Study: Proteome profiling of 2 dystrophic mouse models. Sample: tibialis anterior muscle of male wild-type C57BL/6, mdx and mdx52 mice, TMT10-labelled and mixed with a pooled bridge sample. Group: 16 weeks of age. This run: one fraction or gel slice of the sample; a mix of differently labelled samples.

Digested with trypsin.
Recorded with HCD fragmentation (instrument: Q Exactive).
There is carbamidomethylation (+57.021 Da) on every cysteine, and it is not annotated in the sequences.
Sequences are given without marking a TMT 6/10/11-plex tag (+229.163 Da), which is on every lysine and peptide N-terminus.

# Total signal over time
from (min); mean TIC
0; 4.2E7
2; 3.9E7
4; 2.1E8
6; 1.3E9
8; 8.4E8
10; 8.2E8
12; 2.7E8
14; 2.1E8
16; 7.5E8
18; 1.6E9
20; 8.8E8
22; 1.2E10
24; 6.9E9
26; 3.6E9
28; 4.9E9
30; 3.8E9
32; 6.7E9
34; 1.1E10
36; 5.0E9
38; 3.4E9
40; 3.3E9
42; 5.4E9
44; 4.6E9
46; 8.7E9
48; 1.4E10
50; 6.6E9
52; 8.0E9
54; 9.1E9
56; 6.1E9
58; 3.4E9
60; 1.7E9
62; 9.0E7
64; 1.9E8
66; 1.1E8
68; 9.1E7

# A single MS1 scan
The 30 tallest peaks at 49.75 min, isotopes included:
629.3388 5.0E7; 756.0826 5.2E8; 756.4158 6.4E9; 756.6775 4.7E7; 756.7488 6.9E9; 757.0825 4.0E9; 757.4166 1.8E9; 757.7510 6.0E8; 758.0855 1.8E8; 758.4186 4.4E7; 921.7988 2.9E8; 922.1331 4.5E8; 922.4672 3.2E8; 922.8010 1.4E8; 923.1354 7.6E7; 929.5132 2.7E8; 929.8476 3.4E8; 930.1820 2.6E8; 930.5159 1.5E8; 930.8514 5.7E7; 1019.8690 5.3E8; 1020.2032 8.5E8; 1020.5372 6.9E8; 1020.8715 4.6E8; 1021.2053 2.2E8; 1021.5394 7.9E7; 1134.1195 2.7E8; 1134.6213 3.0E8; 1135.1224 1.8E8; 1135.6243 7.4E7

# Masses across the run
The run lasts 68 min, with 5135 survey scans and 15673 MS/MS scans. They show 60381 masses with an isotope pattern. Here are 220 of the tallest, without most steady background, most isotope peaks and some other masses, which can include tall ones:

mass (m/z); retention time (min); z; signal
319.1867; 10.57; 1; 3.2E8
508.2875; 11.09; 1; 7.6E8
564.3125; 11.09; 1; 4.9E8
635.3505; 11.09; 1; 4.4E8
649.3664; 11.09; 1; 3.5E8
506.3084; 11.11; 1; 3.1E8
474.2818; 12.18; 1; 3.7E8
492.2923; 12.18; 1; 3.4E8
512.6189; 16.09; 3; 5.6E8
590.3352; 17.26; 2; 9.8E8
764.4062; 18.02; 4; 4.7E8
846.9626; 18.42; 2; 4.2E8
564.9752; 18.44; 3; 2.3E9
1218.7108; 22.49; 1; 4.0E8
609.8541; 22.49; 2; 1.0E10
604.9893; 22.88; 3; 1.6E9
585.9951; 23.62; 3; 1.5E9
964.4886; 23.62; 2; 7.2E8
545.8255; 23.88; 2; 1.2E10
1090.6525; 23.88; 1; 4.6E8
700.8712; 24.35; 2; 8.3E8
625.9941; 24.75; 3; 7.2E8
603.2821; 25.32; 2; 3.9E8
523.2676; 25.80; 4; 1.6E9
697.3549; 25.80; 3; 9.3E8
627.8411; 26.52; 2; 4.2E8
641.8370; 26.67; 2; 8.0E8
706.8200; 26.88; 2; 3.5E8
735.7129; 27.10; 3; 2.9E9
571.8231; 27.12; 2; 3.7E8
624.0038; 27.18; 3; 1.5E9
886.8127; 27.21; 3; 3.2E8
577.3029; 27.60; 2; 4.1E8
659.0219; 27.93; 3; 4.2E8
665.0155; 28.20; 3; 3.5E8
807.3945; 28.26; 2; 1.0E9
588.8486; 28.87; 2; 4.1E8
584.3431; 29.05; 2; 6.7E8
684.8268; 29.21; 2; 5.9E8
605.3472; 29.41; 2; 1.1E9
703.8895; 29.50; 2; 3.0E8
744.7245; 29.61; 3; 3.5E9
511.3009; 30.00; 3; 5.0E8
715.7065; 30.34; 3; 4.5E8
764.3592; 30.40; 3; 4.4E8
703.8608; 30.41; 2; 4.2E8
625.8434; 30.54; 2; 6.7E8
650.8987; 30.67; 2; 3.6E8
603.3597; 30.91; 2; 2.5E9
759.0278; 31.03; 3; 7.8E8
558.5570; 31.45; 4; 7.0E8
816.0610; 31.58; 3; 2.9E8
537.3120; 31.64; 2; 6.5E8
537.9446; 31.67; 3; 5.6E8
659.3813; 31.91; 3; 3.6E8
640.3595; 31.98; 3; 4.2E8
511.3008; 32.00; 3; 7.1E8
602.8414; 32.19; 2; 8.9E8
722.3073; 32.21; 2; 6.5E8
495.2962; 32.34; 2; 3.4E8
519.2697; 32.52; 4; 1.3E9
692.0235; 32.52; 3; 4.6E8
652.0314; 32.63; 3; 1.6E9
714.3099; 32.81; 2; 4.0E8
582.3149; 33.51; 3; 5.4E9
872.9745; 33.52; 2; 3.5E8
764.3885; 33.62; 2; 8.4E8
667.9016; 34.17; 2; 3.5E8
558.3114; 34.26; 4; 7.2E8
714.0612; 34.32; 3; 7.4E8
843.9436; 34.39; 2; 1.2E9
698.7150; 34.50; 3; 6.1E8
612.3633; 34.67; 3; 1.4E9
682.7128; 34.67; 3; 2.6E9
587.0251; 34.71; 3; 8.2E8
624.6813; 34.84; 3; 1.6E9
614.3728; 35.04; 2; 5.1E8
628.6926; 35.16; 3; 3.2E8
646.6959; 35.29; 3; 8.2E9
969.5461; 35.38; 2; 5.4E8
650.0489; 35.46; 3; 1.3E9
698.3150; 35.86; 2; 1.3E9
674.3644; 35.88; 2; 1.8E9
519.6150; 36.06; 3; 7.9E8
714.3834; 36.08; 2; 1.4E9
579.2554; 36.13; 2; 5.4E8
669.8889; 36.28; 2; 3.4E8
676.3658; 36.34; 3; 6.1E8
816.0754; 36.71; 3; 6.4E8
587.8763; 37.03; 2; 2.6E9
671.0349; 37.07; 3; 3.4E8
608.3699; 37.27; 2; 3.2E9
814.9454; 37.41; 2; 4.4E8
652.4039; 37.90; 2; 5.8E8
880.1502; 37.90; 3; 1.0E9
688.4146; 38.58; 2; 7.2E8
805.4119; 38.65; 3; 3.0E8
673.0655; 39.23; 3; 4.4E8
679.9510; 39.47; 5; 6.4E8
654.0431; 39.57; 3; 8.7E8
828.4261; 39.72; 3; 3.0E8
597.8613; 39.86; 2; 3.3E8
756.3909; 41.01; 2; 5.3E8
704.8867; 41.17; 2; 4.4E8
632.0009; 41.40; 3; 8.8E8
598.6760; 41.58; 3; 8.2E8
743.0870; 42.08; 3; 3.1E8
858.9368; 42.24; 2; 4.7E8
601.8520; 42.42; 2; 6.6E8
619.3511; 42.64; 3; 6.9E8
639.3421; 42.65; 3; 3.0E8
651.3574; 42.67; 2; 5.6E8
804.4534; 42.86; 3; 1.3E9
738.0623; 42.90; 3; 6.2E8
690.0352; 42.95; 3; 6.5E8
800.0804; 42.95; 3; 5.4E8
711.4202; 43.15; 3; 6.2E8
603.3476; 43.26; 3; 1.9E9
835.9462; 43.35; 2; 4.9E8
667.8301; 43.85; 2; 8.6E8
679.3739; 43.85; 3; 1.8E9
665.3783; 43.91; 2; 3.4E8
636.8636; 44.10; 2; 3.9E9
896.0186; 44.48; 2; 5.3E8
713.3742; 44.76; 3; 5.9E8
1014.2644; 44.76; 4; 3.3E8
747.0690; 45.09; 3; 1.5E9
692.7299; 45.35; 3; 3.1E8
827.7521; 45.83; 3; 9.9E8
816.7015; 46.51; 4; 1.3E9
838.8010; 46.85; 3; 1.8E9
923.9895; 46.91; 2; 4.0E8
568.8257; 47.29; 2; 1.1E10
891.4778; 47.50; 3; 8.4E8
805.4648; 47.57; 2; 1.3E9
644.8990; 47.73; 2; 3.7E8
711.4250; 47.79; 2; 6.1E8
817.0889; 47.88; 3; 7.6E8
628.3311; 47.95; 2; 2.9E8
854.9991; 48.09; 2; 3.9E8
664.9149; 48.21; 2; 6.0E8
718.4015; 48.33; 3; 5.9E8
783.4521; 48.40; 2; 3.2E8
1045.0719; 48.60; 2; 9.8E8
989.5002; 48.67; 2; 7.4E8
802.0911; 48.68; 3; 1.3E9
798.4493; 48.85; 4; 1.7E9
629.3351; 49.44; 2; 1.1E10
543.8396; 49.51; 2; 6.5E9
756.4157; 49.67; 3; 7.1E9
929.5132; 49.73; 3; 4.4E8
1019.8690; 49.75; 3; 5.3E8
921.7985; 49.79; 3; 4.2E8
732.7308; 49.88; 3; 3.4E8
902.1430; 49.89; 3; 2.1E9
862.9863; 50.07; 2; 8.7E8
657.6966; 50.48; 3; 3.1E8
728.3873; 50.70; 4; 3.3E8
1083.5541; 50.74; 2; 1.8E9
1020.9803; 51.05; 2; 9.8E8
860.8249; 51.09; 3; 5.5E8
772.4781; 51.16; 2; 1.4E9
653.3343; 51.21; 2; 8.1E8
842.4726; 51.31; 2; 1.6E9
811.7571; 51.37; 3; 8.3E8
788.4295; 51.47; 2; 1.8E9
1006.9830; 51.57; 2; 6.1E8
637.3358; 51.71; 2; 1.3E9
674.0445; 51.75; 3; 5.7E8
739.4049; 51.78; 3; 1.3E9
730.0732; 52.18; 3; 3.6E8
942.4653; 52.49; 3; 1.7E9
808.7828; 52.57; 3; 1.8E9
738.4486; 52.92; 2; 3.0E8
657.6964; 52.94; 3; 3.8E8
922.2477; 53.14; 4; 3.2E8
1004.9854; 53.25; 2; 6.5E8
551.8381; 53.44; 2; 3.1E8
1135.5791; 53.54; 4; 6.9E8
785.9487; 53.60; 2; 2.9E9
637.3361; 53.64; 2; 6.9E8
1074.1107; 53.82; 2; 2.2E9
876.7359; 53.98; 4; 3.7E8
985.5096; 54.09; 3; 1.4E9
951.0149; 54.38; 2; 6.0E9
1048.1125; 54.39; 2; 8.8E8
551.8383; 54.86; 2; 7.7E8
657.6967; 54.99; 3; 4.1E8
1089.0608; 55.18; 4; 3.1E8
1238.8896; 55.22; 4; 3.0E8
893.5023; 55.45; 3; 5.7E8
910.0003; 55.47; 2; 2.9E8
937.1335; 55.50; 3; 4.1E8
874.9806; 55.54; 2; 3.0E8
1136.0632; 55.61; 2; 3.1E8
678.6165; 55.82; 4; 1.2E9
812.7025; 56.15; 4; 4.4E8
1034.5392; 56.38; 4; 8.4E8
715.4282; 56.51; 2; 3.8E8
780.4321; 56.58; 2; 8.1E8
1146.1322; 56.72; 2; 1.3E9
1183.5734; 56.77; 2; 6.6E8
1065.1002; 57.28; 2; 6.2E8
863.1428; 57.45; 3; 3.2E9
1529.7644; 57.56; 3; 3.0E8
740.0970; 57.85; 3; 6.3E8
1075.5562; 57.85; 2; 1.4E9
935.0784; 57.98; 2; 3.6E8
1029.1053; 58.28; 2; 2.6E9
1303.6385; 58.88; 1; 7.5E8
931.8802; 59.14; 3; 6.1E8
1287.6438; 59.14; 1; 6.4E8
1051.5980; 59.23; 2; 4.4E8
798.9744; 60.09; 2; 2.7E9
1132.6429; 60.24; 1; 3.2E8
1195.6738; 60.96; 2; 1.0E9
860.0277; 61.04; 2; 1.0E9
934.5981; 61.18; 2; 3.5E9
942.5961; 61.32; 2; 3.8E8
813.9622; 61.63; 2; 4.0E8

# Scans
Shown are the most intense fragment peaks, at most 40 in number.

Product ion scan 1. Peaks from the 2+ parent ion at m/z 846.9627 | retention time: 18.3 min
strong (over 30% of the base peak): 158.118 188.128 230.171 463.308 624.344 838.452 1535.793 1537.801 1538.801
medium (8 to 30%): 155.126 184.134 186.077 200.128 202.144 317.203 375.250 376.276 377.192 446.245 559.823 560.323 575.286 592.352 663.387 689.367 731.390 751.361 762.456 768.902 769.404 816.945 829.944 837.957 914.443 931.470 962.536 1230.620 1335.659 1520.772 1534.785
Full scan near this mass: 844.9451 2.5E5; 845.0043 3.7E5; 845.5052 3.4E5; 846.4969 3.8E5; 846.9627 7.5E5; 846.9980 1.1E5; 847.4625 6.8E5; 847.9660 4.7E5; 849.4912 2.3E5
Peak identities:
mz,ion
376.276,y1 +K
463.308,y2 +S
592.352,y3 +E
663.387,y4 +A
762.456,y5 +V
962.536,y7 +AE
559.823,y8^2 +R
624.344,y9^2 +E
317.203,b1 +S
446.245,b2 +E
575.286,b3 +E
731.390,b4 +R
931.470,b6 +AE
1230.620,b9 +VAE
914.443,b6-17
837.957,prec-18^2
838.452,prec-17^2
230.171,whole tag
560.323,y8^2 M+1
Sequence: SEERAEVAESK [0.99]
Protein: Tropomyosin beta chain (Tpm2, P58774)

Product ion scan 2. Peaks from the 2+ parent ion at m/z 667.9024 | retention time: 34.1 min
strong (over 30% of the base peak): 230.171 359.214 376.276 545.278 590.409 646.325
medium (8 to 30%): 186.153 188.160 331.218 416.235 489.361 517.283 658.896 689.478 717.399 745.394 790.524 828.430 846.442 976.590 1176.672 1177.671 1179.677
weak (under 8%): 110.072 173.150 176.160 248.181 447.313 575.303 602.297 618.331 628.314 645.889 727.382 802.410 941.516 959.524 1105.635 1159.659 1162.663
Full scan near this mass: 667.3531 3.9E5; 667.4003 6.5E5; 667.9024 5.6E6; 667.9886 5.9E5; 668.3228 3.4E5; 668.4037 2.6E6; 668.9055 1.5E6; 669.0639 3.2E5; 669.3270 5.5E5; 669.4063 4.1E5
Peak identities:
mz,ion
376.276,y1 +K
489.361,y2 +L
590.409,y3 +T
689.478,y4 +V
790.524,y5 +T
976.590,y7 +GE
359.214,b1 +E
416.235,b2 +G
545.278,b3 +E
646.325,b4 +T
745.394,b5 +V
846.442,b6 +T
959.524,b7 +L
628.314,b4-18
727.382,b5-18
828.430,b6-18
941.516,b7-18
331.218,a1
517.283,a3
618.331,a4
717.399,a5
658.896,prec-18^2
230.171,whole tag
Sequence: EGETVTLK [0.99]
Protein: Myomesin 2 (Myom2, Q14BI5)

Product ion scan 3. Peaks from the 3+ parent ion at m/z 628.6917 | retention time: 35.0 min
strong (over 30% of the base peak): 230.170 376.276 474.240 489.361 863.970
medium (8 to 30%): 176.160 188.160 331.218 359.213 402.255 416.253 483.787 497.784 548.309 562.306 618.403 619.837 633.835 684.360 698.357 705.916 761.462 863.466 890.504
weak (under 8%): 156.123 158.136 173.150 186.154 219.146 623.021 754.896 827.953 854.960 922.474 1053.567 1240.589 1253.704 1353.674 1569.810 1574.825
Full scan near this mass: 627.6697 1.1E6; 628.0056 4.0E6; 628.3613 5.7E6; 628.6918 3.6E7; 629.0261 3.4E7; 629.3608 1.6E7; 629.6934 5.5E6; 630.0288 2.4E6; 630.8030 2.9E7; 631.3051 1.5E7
Peak identities:
mz,ion
376.276,y1 +K
489.361,y2 +I
618.403,y3 +E
761.462,y4 +E[+14.0157]
890.504,y5 +E
1053.567,y6 +Y
705.916,y7^2 +K
359.213,b1 +E
474.240,b2 +D
416.253,b3^2 +K
497.784,b4^2 +Y
562.306,b5^2 +E
633.835,b6^2 +E[+14.0157]
698.357,b7^2 +E
754.896,b8^2 +I
331.218,a1
623.021,prec-17^3
230.170,whole tag
Sequence: EDKYEE[+14.0157]EIK [0.90]
Protein: Tropomyosin alpha-1 chain (Tpm1, P58771) (or a close relative)

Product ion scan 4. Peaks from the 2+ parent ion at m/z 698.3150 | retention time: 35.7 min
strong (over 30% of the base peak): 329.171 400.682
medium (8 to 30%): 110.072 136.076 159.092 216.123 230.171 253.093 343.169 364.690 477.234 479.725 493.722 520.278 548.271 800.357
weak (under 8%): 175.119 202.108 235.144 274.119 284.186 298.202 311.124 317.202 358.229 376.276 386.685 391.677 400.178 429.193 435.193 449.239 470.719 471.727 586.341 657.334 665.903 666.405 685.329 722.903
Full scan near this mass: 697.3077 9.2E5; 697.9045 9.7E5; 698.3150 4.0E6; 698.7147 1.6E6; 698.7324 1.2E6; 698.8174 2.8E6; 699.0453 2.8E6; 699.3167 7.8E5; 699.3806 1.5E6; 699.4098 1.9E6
Peak identities:
mz,ion
311.124,y2 +YE
317.202,b1 +S
477.234,b2 +C
548.271,b3 +A
685.329,b4 +H
343.169,b4^2
800.357,b5 +D
400.682,b5^2
493.722,b6^2 +W
391.677,b5-18^2
449.239,a2
520.278,a3
657.334,a4
253.093,internal-HD
110.072,Imm-H
136.076,Imm-Y
159.092,Imm-W
230.171,whole tag
Sequence: SCAHDWVYE [0.98]
Protein: Nucleoside diphosphate kinase (Nme1nme2, E9PZF0)

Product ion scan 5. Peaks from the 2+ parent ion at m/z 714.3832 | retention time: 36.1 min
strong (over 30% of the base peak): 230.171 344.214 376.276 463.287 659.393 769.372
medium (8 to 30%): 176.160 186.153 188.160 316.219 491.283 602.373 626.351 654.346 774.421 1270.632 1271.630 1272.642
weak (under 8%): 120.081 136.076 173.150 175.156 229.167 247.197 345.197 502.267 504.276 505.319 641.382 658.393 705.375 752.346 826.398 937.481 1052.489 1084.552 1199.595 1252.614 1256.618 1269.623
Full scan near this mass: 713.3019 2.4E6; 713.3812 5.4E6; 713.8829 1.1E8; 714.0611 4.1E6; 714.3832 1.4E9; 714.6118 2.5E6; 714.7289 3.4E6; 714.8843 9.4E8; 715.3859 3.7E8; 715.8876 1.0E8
Peak identities:
mz,ion
376.276,y1 +K
505.319,y2 +E
602.373,y3 +P
659.393,y4 +G
774.421,y5 +D
937.481,y6 +Y
1084.552,y7 +F
344.214,b1 +N
491.283,b2 +F
654.346,b3 +Y
769.372,b4 +D
826.398,b5 +G
1052.489,b7 +PE
641.382,y4-18
752.346,b4-17
316.219,a1
463.287,a2
626.351,a3
705.375,prec-18^2
120.081,Imm-F
136.076,Imm-Y
230.171,whole tag
Sequence: NFYDGPEK [0.99]
Protein: NADH dehydrogenase [ubiquinone] 1 beta subcomplex subunit 5, mitochondrial (Ndufb5, Q9CQH3)

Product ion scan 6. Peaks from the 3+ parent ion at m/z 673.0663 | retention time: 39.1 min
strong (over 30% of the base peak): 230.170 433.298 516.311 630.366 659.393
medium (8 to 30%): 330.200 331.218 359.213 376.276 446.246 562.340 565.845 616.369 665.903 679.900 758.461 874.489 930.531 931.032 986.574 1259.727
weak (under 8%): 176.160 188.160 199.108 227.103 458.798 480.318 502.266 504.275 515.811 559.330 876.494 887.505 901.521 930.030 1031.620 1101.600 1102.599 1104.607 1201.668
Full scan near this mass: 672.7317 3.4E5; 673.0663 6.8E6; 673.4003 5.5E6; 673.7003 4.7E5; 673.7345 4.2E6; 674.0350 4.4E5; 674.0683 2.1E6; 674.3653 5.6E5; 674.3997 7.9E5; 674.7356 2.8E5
Peak identities:
mz,ion
376.276,y1 +K
433.298,y2 +G
562.340,y3 +E
659.393,y4 +P
330.200,y4^2
758.461,y5 +V
887.505,y6 +E
986.574,y7 +V
1101.600,y8 +D
359.213,b1 +E
446.246,b2 +S
559.330,b3 +L
458.798,b4^2 +K
1031.620,b5 +D
516.311,b5^2
565.845,b6^2 +V
1259.727,b7 +E
630.366,b7^2
679.900,b8^2 +V
331.218,a1
199.108,internal-PE-28
227.103,internal-PE
230.170,whole tag
Sequence: ESLKDVEVPEGK [0.99]
Protein: Obscurin (Obscn, A2AAJ9)

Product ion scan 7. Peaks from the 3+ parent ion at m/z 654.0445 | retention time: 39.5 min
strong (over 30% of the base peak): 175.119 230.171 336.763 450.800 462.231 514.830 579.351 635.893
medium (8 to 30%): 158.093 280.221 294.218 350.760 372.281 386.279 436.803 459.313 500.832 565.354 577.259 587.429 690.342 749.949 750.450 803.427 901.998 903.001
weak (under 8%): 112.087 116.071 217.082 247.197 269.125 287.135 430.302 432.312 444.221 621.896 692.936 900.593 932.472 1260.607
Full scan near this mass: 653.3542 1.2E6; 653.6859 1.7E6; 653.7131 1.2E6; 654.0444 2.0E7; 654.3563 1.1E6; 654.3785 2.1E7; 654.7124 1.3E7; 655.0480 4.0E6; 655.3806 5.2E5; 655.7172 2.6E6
Peak identities:
mz,ion
175.119,y1 +R
462.231,y4 +ASE
577.259,y5 +D
690.342,y6 +L
803.427,y7 +L
932.472,y8 +E
1260.607,y11 +AEQ
587.429,b1 +K
294.218,b1^2
350.760,b2^2 +I
386.279,b3^2 +A
900.593,b4 +E
450.800,b4^2
514.830,b5^2 +Q
579.351,b6^2 +E
635.893,b7^2 +L
749.949,b9^2 +LD
158.093,y1-17
287.135,y2-17
444.221,y4-18
217.082,internal-SE
112.087,Imm-R-17
230.171,whole tag
750.450,b9^2 M+1
Sequence: KIAEQELLDASER [0.99]
Protein: Myosin-1 (Myh1, Q5SX40) (or a close relative)

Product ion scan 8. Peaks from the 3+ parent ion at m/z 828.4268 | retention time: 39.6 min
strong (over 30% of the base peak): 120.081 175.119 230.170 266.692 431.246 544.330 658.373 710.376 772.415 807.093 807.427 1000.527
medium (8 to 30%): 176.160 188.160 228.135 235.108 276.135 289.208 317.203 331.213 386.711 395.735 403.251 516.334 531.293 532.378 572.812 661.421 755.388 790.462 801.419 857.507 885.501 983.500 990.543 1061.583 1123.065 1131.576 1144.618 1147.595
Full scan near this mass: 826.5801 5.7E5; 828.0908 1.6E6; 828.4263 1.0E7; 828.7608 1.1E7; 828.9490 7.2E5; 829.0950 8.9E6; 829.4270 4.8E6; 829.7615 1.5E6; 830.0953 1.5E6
Peak identities:
mz,ion
175.119,y1 +R
532.378,y2 +K
266.692,y2^2
661.421,y3 +E
331.213,y3^2
790.462,y4 +E
395.735,y4^2
990.543,y6 +AE
1061.583,y7 +A
531.293,y7^2
317.203,b1 +S
431.246,b2 +N
544.330,b3 +L
658.373,b4 +N
772.415,b5 +N
885.501,b6 +I
1000.527,b7 +D
1147.595,b8 +F
1144.618,y8-64
755.388,b5-17
983.500,b7-17
289.208,a1
403.251,a2
516.334,a3
857.507,a6
807.093,prec-64^3
228.135,internal-NL
276.135,internal-FQ
120.081,Imm-F
230.170,whole tag
807.427,prec-64^3 M+1
Sequence: SNLNNIDFQM[+15.9949]AAEEEKR [0.99]
Protein: Adenylosuccinate lyase (Adsl, P54822)

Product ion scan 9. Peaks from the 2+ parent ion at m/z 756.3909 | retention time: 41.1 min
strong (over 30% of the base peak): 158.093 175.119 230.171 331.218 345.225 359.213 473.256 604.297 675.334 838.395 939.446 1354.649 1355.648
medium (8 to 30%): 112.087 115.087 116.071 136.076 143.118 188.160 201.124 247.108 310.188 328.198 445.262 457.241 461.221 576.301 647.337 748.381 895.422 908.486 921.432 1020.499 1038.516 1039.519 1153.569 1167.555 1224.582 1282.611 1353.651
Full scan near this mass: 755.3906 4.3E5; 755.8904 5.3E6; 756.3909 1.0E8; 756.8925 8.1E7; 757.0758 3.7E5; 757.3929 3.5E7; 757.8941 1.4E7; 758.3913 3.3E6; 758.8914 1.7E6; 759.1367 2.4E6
Peak identities:
mz,ion
175.119,y1 +R
345.225,y3 +GI
908.486,y8
1039.519,y9 +M
1153.569,y10 +N
359.213,b1 +E
473.256,b2 +N
604.297,b3 +M
675.334,b4 +A
838.395,b5 +Y
939.446,b6 +T
1038.516,b7 +V
1167.555,b8 +E
1224.582,b9 +G
158.093,y1-17
328.198,y3-17
457.241,y4-17
921.432,b6-18
1020.499,b7-18
331.218,a1
445.262,a2
576.301,a3
647.337,a4
201.124,internal-TV
112.087,Imm-R-17
136.076,Imm-Y
230.171,whole tag
Sequence: ENMAYTVEGIR [0.99]
Protein: Cytochrome b-c1 complex subunit 2, mitochondrial (Uqcrc2, Q9DB77)

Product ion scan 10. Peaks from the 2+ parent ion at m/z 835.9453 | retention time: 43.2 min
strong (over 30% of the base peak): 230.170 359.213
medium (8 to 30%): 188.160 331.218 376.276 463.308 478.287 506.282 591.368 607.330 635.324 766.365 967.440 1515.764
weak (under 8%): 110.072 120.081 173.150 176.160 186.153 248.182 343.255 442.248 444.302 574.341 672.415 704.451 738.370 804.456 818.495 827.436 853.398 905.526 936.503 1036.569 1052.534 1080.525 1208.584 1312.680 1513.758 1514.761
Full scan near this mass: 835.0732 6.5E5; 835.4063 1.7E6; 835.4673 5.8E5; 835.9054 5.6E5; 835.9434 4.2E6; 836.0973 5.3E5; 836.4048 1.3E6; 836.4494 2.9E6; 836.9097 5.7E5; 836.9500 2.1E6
Peak identities:
mz,ion
376.276,y1 +K
463.308,y2 +S
591.368,y3 +Q
704.451,y4 +L
818.495,y5 +N
905.526,y6 +S
1036.569,y7 +M
1312.680,y9 +FE
359.213,b1 +E
506.282,b2 +F
635.324,b3 +E
766.365,b4 +M
853.398,b5 +S
967.440,b6 +N
1080.525,b7 +L
1208.584,b8 +Q
574.341,y3-17
331.218,a1
478.287,a2
607.330,a3
738.370,a4
1052.534,a7
827.436,prec-17^2
120.081,Imm-F
230.170,whole tag
Sequence: EFEMSNLQSK [0.99]
Protein: Myosin-4 (Myh4, Q5SX39) (or a close relative)

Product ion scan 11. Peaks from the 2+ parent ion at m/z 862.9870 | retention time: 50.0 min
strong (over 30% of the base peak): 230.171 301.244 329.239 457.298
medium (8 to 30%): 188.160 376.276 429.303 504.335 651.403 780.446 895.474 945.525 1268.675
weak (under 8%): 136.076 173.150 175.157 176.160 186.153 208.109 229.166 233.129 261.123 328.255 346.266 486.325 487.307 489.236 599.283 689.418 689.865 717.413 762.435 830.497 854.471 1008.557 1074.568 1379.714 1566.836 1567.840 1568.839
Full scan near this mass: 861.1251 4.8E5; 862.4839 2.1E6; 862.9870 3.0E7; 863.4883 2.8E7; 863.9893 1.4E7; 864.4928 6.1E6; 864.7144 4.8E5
Peak identities:
mz,ion
376.276,y1 +K
504.335,y2 +Q
651.403,y3 +F
780.446,y4 +E
895.474,y5 +D
1008.557,y6 +L
1268.675,y8 +PY
329.239,b1 +V
457.298,b2 +Q
717.413,b4 +PY
830.497,b5 +L
945.525,b6 +D
1074.568,b7 +E
486.325,y2-18
487.307,y2-17
762.435,y4-18
1379.714,y9-17
689.865,y9-18^2
301.244,a1
429.303,a2
689.418,a4
854.471,prec-17^2
233.129,internal-PY-28
261.123,internal-PY
489.236,internal-PYLD
136.076,Imm-Y
230.171,whole tag
Sequence: VQPYLDEFQK [0.99]
Protein: Apolipoprotein A-I (Apoa1, Q00623)

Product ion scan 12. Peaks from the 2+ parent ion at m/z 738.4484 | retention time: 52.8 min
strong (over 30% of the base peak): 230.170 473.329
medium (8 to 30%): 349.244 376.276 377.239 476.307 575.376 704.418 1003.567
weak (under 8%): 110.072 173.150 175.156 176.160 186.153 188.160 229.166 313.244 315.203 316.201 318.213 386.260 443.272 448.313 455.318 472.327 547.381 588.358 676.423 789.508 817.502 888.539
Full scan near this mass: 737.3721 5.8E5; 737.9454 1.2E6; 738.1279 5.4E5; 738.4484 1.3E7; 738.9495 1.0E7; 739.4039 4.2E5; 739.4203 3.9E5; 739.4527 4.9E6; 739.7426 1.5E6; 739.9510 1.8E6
Peak identities:
mz,ion
376.276,y1 +K
473.329,y2 +P
588.358,y3 +D
377.239,b1 +F
476.307,b2 +V
575.376,b3 +V
704.418,b4 +E
817.502,b5 +L
888.539,b6 +A
1003.567,b7 +D
455.318,y2-18
349.244,a1
448.313,a2
547.381,a3
676.423,a4
789.508,a5
230.170,whole tag
Sequence: FVVELADPK [0.99]
Protein: Myosin-binding protein C, slow-type (Mybpc1, Q6P6L5)

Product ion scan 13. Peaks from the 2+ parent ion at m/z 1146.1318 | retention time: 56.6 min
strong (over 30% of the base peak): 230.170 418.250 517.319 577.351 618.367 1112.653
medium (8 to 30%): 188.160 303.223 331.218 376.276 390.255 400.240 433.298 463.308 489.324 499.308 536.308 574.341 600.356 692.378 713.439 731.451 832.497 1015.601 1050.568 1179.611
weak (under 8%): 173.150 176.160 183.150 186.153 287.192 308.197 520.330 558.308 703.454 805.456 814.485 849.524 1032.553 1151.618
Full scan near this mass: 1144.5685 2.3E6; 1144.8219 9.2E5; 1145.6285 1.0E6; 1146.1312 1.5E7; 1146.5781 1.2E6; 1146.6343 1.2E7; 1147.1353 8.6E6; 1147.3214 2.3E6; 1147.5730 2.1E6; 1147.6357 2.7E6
Peak identities:
mz,ion
376.276,y1 +K
463.308,y2 +S
520.330,y3 +G
577.351,y4 +G
692.378,y5 +D
805.456,y6 +L
1015.601,y8 +PL
1112.653,y9 +P
331.218,b1 +T
418.250,b2 +S
517.319,b3 +V
618.367,b4 +T
731.451,b5 +L
832.497,b6 +T
1050.568,b7 +W[+31.9898]
1179.611,b8 +E
400.240,b2-18
499.308,b3-18
600.356,b4-18
713.439,b5-18
814.485,b6-18
1032.553,b7-18
303.223,a1
390.255,a2
489.324,a3
703.454,a5
1151.618,a8
308.197,internal-PPL
536.308,internal-PPLLD
230.170,whole tag
Sequence: TSVTLTW[+31.9898]EPPLLDGGSK [0.90]
Protein: Titin (Ttn, A2ASS6)

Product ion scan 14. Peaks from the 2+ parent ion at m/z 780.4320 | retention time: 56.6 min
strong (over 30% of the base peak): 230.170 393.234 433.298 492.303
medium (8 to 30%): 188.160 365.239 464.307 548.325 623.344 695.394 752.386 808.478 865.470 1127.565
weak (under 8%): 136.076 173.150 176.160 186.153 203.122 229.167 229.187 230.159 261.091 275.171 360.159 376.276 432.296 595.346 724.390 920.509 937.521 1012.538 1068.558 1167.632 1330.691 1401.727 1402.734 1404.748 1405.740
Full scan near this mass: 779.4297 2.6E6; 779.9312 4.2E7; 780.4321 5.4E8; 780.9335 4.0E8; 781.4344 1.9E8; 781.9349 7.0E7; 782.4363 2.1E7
Peak identities:
mz,ion
376.276,y1 +K
433.298,y2 +G
548.325,y3 +D
695.394,y4 +F
808.478,y5 +L
937.521,y6 +E
1068.558,y7 +M
1167.632,y8 +V
393.234,b1 +Y
492.303,b2 +V
623.344,b3 +M
752.386,b4 +E
865.470,b5 +L
1012.538,b6 +F
1127.565,b7 +D
365.239,a1
464.307,a2
595.346,a3
724.390,a4
261.091,internal-ME
360.159,internal-VME
136.076,Imm-Y
230.170,whole tag
Sequence: YVMELFDGK [0.99]
Protein: Myomesin-1 (Myom1, Q62234)

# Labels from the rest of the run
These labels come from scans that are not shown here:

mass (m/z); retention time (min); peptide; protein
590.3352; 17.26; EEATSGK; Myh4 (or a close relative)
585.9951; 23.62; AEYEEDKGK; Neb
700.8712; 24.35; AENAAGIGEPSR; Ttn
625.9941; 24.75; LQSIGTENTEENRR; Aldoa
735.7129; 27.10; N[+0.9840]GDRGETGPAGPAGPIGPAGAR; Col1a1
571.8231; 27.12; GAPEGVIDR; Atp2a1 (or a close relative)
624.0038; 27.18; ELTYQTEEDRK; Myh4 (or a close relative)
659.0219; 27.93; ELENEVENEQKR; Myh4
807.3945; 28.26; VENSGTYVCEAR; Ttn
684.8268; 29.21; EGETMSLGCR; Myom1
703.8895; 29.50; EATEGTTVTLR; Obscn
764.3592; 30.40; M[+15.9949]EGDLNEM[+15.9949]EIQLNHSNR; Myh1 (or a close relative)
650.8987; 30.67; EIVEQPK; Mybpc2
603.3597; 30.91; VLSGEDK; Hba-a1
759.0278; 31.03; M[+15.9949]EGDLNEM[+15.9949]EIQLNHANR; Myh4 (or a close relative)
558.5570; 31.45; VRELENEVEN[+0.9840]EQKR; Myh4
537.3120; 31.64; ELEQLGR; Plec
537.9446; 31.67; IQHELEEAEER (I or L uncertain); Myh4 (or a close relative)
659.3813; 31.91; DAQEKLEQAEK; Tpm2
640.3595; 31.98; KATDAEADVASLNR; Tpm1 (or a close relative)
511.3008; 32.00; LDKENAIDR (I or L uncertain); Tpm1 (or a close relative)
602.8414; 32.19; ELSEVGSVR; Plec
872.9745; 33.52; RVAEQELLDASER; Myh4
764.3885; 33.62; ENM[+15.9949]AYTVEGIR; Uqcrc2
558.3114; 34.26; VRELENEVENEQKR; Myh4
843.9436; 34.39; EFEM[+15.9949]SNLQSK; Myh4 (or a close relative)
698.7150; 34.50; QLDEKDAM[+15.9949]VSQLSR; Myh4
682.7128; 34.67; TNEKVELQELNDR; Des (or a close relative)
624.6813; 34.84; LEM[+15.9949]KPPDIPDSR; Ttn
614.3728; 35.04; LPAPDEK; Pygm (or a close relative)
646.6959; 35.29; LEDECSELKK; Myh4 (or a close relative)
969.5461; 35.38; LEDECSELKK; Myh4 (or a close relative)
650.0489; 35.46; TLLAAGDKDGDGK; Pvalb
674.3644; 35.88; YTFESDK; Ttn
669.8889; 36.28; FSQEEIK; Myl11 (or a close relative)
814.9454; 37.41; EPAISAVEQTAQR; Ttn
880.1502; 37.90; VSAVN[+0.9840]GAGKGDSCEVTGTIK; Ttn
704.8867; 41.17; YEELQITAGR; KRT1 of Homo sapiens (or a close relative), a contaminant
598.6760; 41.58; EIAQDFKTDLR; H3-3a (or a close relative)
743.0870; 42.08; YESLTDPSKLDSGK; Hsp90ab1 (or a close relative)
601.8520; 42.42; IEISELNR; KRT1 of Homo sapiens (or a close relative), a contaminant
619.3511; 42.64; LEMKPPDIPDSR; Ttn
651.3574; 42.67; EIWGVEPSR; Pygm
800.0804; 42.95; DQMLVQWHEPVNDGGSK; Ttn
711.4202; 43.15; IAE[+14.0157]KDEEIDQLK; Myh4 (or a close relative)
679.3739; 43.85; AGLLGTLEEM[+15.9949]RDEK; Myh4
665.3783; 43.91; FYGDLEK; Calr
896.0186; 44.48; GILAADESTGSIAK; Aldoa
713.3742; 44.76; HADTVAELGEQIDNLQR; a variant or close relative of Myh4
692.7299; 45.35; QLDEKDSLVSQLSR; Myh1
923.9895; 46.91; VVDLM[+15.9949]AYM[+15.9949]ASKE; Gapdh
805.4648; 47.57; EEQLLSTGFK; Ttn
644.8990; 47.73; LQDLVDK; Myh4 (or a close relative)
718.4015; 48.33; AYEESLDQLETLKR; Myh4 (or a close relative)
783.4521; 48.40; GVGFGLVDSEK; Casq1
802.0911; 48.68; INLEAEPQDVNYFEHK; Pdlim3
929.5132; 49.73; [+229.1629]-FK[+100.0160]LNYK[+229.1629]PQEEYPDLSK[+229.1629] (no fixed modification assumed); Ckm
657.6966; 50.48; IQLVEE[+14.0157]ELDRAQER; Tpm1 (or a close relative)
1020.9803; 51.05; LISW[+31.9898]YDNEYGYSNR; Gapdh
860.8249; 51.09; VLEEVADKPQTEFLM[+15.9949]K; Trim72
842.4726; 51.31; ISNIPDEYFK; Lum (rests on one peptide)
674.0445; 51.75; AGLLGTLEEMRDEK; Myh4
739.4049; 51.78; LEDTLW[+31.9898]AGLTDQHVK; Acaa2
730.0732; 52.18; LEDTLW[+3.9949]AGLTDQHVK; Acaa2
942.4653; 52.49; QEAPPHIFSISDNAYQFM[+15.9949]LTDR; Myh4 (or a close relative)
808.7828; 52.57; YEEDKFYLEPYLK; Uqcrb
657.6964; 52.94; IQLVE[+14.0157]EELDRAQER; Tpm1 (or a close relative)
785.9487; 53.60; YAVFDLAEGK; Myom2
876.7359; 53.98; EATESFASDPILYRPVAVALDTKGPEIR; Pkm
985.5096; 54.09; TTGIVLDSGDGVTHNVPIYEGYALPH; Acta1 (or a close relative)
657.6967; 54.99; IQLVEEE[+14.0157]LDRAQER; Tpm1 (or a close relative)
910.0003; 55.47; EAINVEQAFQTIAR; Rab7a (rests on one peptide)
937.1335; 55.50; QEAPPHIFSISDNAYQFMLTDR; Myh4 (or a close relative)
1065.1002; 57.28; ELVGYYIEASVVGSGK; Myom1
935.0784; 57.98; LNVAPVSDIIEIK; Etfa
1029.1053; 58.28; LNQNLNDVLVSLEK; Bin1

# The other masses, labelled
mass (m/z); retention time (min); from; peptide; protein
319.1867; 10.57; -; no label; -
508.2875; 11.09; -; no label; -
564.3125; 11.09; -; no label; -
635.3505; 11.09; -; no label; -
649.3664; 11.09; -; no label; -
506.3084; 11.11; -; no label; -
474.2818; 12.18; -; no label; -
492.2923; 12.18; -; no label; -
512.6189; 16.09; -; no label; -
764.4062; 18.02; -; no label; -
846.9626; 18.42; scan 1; SEERAEVAESK; Tpm2
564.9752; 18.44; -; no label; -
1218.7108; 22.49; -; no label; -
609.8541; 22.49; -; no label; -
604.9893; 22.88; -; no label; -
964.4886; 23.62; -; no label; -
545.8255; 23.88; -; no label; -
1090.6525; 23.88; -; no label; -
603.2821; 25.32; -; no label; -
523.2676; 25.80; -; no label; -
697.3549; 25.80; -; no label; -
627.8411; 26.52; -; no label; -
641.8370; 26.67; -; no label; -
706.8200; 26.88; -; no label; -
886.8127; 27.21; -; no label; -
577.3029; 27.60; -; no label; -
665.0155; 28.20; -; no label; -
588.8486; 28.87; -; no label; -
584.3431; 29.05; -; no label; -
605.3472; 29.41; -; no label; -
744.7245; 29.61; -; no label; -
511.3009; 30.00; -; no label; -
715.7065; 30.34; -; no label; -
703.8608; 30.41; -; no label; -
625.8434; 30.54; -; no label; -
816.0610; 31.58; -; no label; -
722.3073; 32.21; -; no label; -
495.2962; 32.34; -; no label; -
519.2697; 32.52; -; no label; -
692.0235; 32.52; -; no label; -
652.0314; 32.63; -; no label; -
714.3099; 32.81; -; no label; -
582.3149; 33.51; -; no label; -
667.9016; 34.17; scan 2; EGETVTLK; Myom2
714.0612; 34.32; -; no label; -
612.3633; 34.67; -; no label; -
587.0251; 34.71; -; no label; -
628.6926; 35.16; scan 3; EDKYEE[+14.0157]EIK; Tpm1 (or a close relative)
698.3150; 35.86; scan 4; SCAHDWVYE; Nme1nme2
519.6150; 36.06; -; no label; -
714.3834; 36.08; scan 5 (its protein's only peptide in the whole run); NFYDGPEK; Ndufb5 (rests on one peptide)
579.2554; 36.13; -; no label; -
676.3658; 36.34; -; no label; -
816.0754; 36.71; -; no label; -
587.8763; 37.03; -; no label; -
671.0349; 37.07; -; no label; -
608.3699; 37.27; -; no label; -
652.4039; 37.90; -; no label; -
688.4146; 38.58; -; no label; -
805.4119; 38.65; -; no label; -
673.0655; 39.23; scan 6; ESLKDVEVPEGK; Obscn
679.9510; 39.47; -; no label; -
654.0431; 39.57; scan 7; KIAEQELLDASER; Myh1 (or a close relative)
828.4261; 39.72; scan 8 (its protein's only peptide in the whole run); SNLNNIDFQM[+15.9949]AAEEEKR; Adsl (rests on one peptide)
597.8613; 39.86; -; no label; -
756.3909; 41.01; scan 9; ENMAYTVEGIR; Uqcrc2
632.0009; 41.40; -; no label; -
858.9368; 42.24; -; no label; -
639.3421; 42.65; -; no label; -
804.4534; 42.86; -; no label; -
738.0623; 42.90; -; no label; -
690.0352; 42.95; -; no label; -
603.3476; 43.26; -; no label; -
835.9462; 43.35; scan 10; EFEMSNLQSK; Myh4 (or a close relative)
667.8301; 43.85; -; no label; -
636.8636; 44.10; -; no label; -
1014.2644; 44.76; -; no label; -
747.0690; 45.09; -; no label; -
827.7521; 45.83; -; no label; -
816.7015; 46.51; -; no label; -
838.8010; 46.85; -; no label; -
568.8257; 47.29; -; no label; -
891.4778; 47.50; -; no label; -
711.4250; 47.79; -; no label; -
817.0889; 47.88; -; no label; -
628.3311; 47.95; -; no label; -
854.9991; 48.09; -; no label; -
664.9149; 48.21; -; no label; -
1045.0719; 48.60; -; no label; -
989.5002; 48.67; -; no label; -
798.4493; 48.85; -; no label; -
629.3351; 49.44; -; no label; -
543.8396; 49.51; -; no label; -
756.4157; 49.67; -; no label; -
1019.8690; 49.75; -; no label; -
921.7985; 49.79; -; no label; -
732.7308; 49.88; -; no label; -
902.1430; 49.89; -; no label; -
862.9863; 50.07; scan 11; VQPYLDEFQK; Apoa1
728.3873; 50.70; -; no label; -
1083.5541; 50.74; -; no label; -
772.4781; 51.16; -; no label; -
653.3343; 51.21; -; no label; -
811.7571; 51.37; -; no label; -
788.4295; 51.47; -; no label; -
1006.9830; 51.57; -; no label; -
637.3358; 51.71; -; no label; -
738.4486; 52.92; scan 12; FVVELADPK; Mybpc1
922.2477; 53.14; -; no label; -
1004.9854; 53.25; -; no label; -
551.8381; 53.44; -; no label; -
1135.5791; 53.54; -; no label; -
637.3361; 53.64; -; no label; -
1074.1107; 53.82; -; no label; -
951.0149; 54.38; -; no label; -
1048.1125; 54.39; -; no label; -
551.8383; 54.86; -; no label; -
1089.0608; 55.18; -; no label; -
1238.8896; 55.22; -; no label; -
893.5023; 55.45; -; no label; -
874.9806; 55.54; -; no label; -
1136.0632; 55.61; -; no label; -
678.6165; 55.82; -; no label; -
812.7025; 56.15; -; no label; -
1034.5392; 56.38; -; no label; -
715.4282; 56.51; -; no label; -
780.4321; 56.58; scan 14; YVMELFDGK; Myom1
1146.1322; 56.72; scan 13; TSVTLTW[+31.9898]EPPLLDGGSK; Ttn
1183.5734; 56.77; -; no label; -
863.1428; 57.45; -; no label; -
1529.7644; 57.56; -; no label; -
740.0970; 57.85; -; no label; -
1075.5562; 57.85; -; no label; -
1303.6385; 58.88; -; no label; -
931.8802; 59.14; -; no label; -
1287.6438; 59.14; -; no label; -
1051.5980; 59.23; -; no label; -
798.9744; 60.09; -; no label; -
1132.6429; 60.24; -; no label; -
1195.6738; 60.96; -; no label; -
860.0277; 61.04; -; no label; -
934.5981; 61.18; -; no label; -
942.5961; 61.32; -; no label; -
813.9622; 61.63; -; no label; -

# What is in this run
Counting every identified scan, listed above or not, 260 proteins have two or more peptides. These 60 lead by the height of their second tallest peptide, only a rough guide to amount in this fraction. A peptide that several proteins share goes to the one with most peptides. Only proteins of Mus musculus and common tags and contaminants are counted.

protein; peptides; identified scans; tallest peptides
Myosin-4 (Myh4, Q5SX39); 99; 234; 8.2E9 1.8E9 1.7E9
Titin (Ttn, A2ASS6); 219; 300; 1.8E9 1.6E9 1.3E9
Plectin (Plec, Q9QXS1); 21; 24; 8.9E8 6.5E8 1.5E8
Myomesin-1 (Myom1, Q62234); 16; 30; 1.4E9 6.2E8 5.9E8
Fructose-bisphosphate aldolase A (Aldoa, P05064); 10; 16; 7.2E8 5.3E8 2.3E8
Glycogen phosphorylase, muscle form (Pygm, Q9WUB3); 18; 43; 5.6E8 5.1E8 1.8E8
Myosin-1 (Myh1, Q5SX40); 28; 60; 8.7E8 4.4E8 3.1E8
Creatine kinase M-type (Ckm, P07310); 16; 35; 1.2E9 4.4E8 1.3E8
Keratin, type II cytoskeletal 1 (KRT1, P04264, Homo sapiens), a common contaminant; 5; 5; 6.6E8 4.4E8 1.5E7
Tropomyosin alpha-1 chain (Tpm1, P58771); 27; 56; 7.1E8 4.2E8 4.1E8
Glyceraldehyde-3-phosphate dehydrogenase (Gapdh, P16858); 3; 18; 9.8E8 4.0E8 1.6E8
Tropomyosin beta chain (Tpm2, P58774); 11; 20; 4.2E8 3.6E8 1.8E8
Myomesin 2 (Myom2, Q14BI5); 15; 27; 2.9E9 3.5E8 3.4E7
Obscurin (Obscn, A2AAJ9); 14; 16; 4.4E8 3.0E8 5.7E7
Nebulin (Neb, A0A571BF58); 70; 88; 1.5E9 2.7E8 2.0E8
Calumenin (Calu, O35887); 2; 5; 2.8E8 2.7E8
Albumin (Alb, P07724); 5; 7; 2.6E8 2.6E8 2.0E7
Myosin light chain 1/3, skeletal muscle isoform (Myl1, P05977); 10; 18; 3.0E8 2.5E8 2.1E8
Annexin A6 (Anxa6, P14824); 7; 8; 1.6E9 2.4E8 4.0E7
Actin, alpha skeletal muscle (Acta1, P68134); 13; 23; 1.4E9 2.2E8 1.6E8
Myosin regulatory light chain 11 (Myl11, P97457); 14; 27; 3.4E8 2.0E8 1.6E8
Myosin-binding protein C, slow-type (Mybpc1, Q6P6L5); 15; 16; 3.0E8 1.8E8 2.0E7
Sarcoplasmic/endoplasmic reticulum calcium ATPase 1 (Atp2a1, Q8R429); 18; 40; 3.7E8 1.7E8 1.7E8
Malate dehydrogenase, mitochondrial (Mdh2, P08249); 5; 6; 2.2E8 1.5E8 2.6E7
Parvalbumin alpha (Pvalb, P32848); 5; 12; 1.3E9 1.3E8 2.0E7
Collagen alpha-1(I) chain (Col1a1, P11087); 5; 16; 2.9E9 1.2E8 9.2E6
Pyruvate kinase PKM (Pkm, P52480); 8; 10; 3.7E8 1.1E8 5.2E7
Synemin (Synm, Q70IV5); 6; 6; 1.5E8 9.8E7 2.6E7
Alpha-actinin-3 (Actn3, O88990); 17; 20; 1.1E8 9.2E7 4.8E7
Protein NDRG2 (Ndrg2, Q9QYG0); 3; 6; 1.3E8 9.2E7 1.2E7
AHNAK nucleoprotein (Ahnak, E9Q616); 6; 6; 8.3E7 7.9E7 1.8E7
Cardiomyopathy-associated protein 5 (Cmya5, Q70KF4); 6; 8; 8.1E7 7.1E7 2.3E7
Myosin-binding protein C, fast-type (Mybpc2, Q5XKE0); 17; 21; 3.6E8 6.7E7 6.0E7
Tripartite motif-containing protein 72 (Trim72, Q1XH17); 3; 6; 5.5E8 6.4E7 1.1E7
Calsequestrin-1 (Casq1, O09165); 4; 4; 3.2E8 6.4E7 1.6E7
LIM domain-binding protein 3 (Ldb3, Q9JKS4); 4; 5; 7.1E7 6.0E7 3.6E6
Myosin-9 (Myh9, Q8VDD5); 4; 4; 1.3E8 5.9E7 1.3E7
L-lactate dehydrogenase A chain (Ldha, P06151); 5; 9; 8.5E7 5.5E7 2.2E7
RNA-binding protein FXR1 (Fxr1, Q61584); 3; 3; 9.2E7 5.5E7 7.1E6
Desmin (Des, P31001); 8; 16; 2.6E9 5.2E7 3.1E7
Beta-enolase (Eno3, P21550); 10; 13; 9.1E7 4.9E7 3.2E7
Phosphoglucomutase-1 (Pgm1, Q9D0F9); 5; 6; 2.5E8 4.9E7 1.4E7
Cytoplasmic dynein 1 heavy chain 1 (Dync1h1, Q9JHU4); 4; 5; 8.1E7 4.9E7 9.8E6
Trifunctional enzyme subunit alpha, mitochondrial (Hadha, Q8BMS1); 6; 9; 1.7E8 4.7E7 1.2E7
Troponin C, skeletal muscle (Tnnc2, P20801); 5; 9; 5.6E7 4.6E7 3.3E7
Troponin T, fast skeletal muscle (Tnnt3, Q9QZ47); 7; 11; 2.3E8 4.0E7 1.9E7
ATP synthase peripheral stalk subunit d, mitochondrial (Atp5pd, Q9DCX2); 4; 6; 1.2E8 4.0E7 2.8E7
NADH dehydrogenase [ubiquinone] 1 alpha subcomplex subunit 12 (Ndufa12, Q7TMF3); 3; 6; 5.4E7 3.7E7 8.1E6
Heat shock protein HSP 90-beta (Hsp90ab1, P11499); 4; 5; 3.1E8 3.5E7 1.0E7
Phosphoglycerate kinase 1 (Pgk1, P09411); 2; 4; 5.4E7 3.5E7
Major vault protein (Mvp, Q9EQK5); 3; 3; 4.1E7 3.2E7 1.3E7
Cytochrome c oxidase subunit 5A, mitochondrial (Cox5a, P12787); 2; 2; 2.8E8 3.2E7
Small ribosomal subunit protein RACK1 (Rack1, P68040); 2; 2; 1.1E8 3.2E7
Aldo-keto reductase family 1 member A1 (Akr1a1, Q9JII6); 2; 2; 3.4E7 3.1E7
Glucose-6-phosphate isomerase (Gpi, P06745); 6; 10; 1.4E8 3.0E7 2.8E7
Calmodulin-1 (Calm1, P0DP26); 2; 3; 7.6E7 3.0E7
Adenylate kinase isoenzyme 1 (Ak1, Q9R0Y5); 7; 11; 7.7E7 2.8E7 2.2E7
Ryanodine receptor 1 (Ryr1, E9PZQ0); 8; 11; 5.6E7 2.7E7 1.2E7
ATP synthase F(1) complex subunit alpha, mitochondrial (Atp5f1a, Q03265); 8; 9; 3.7E7 2.7E7 2.0E7
Talin-2 (Tln2, Q71LX4); 4; 4; 1.3E8 2.6E7 7.5E6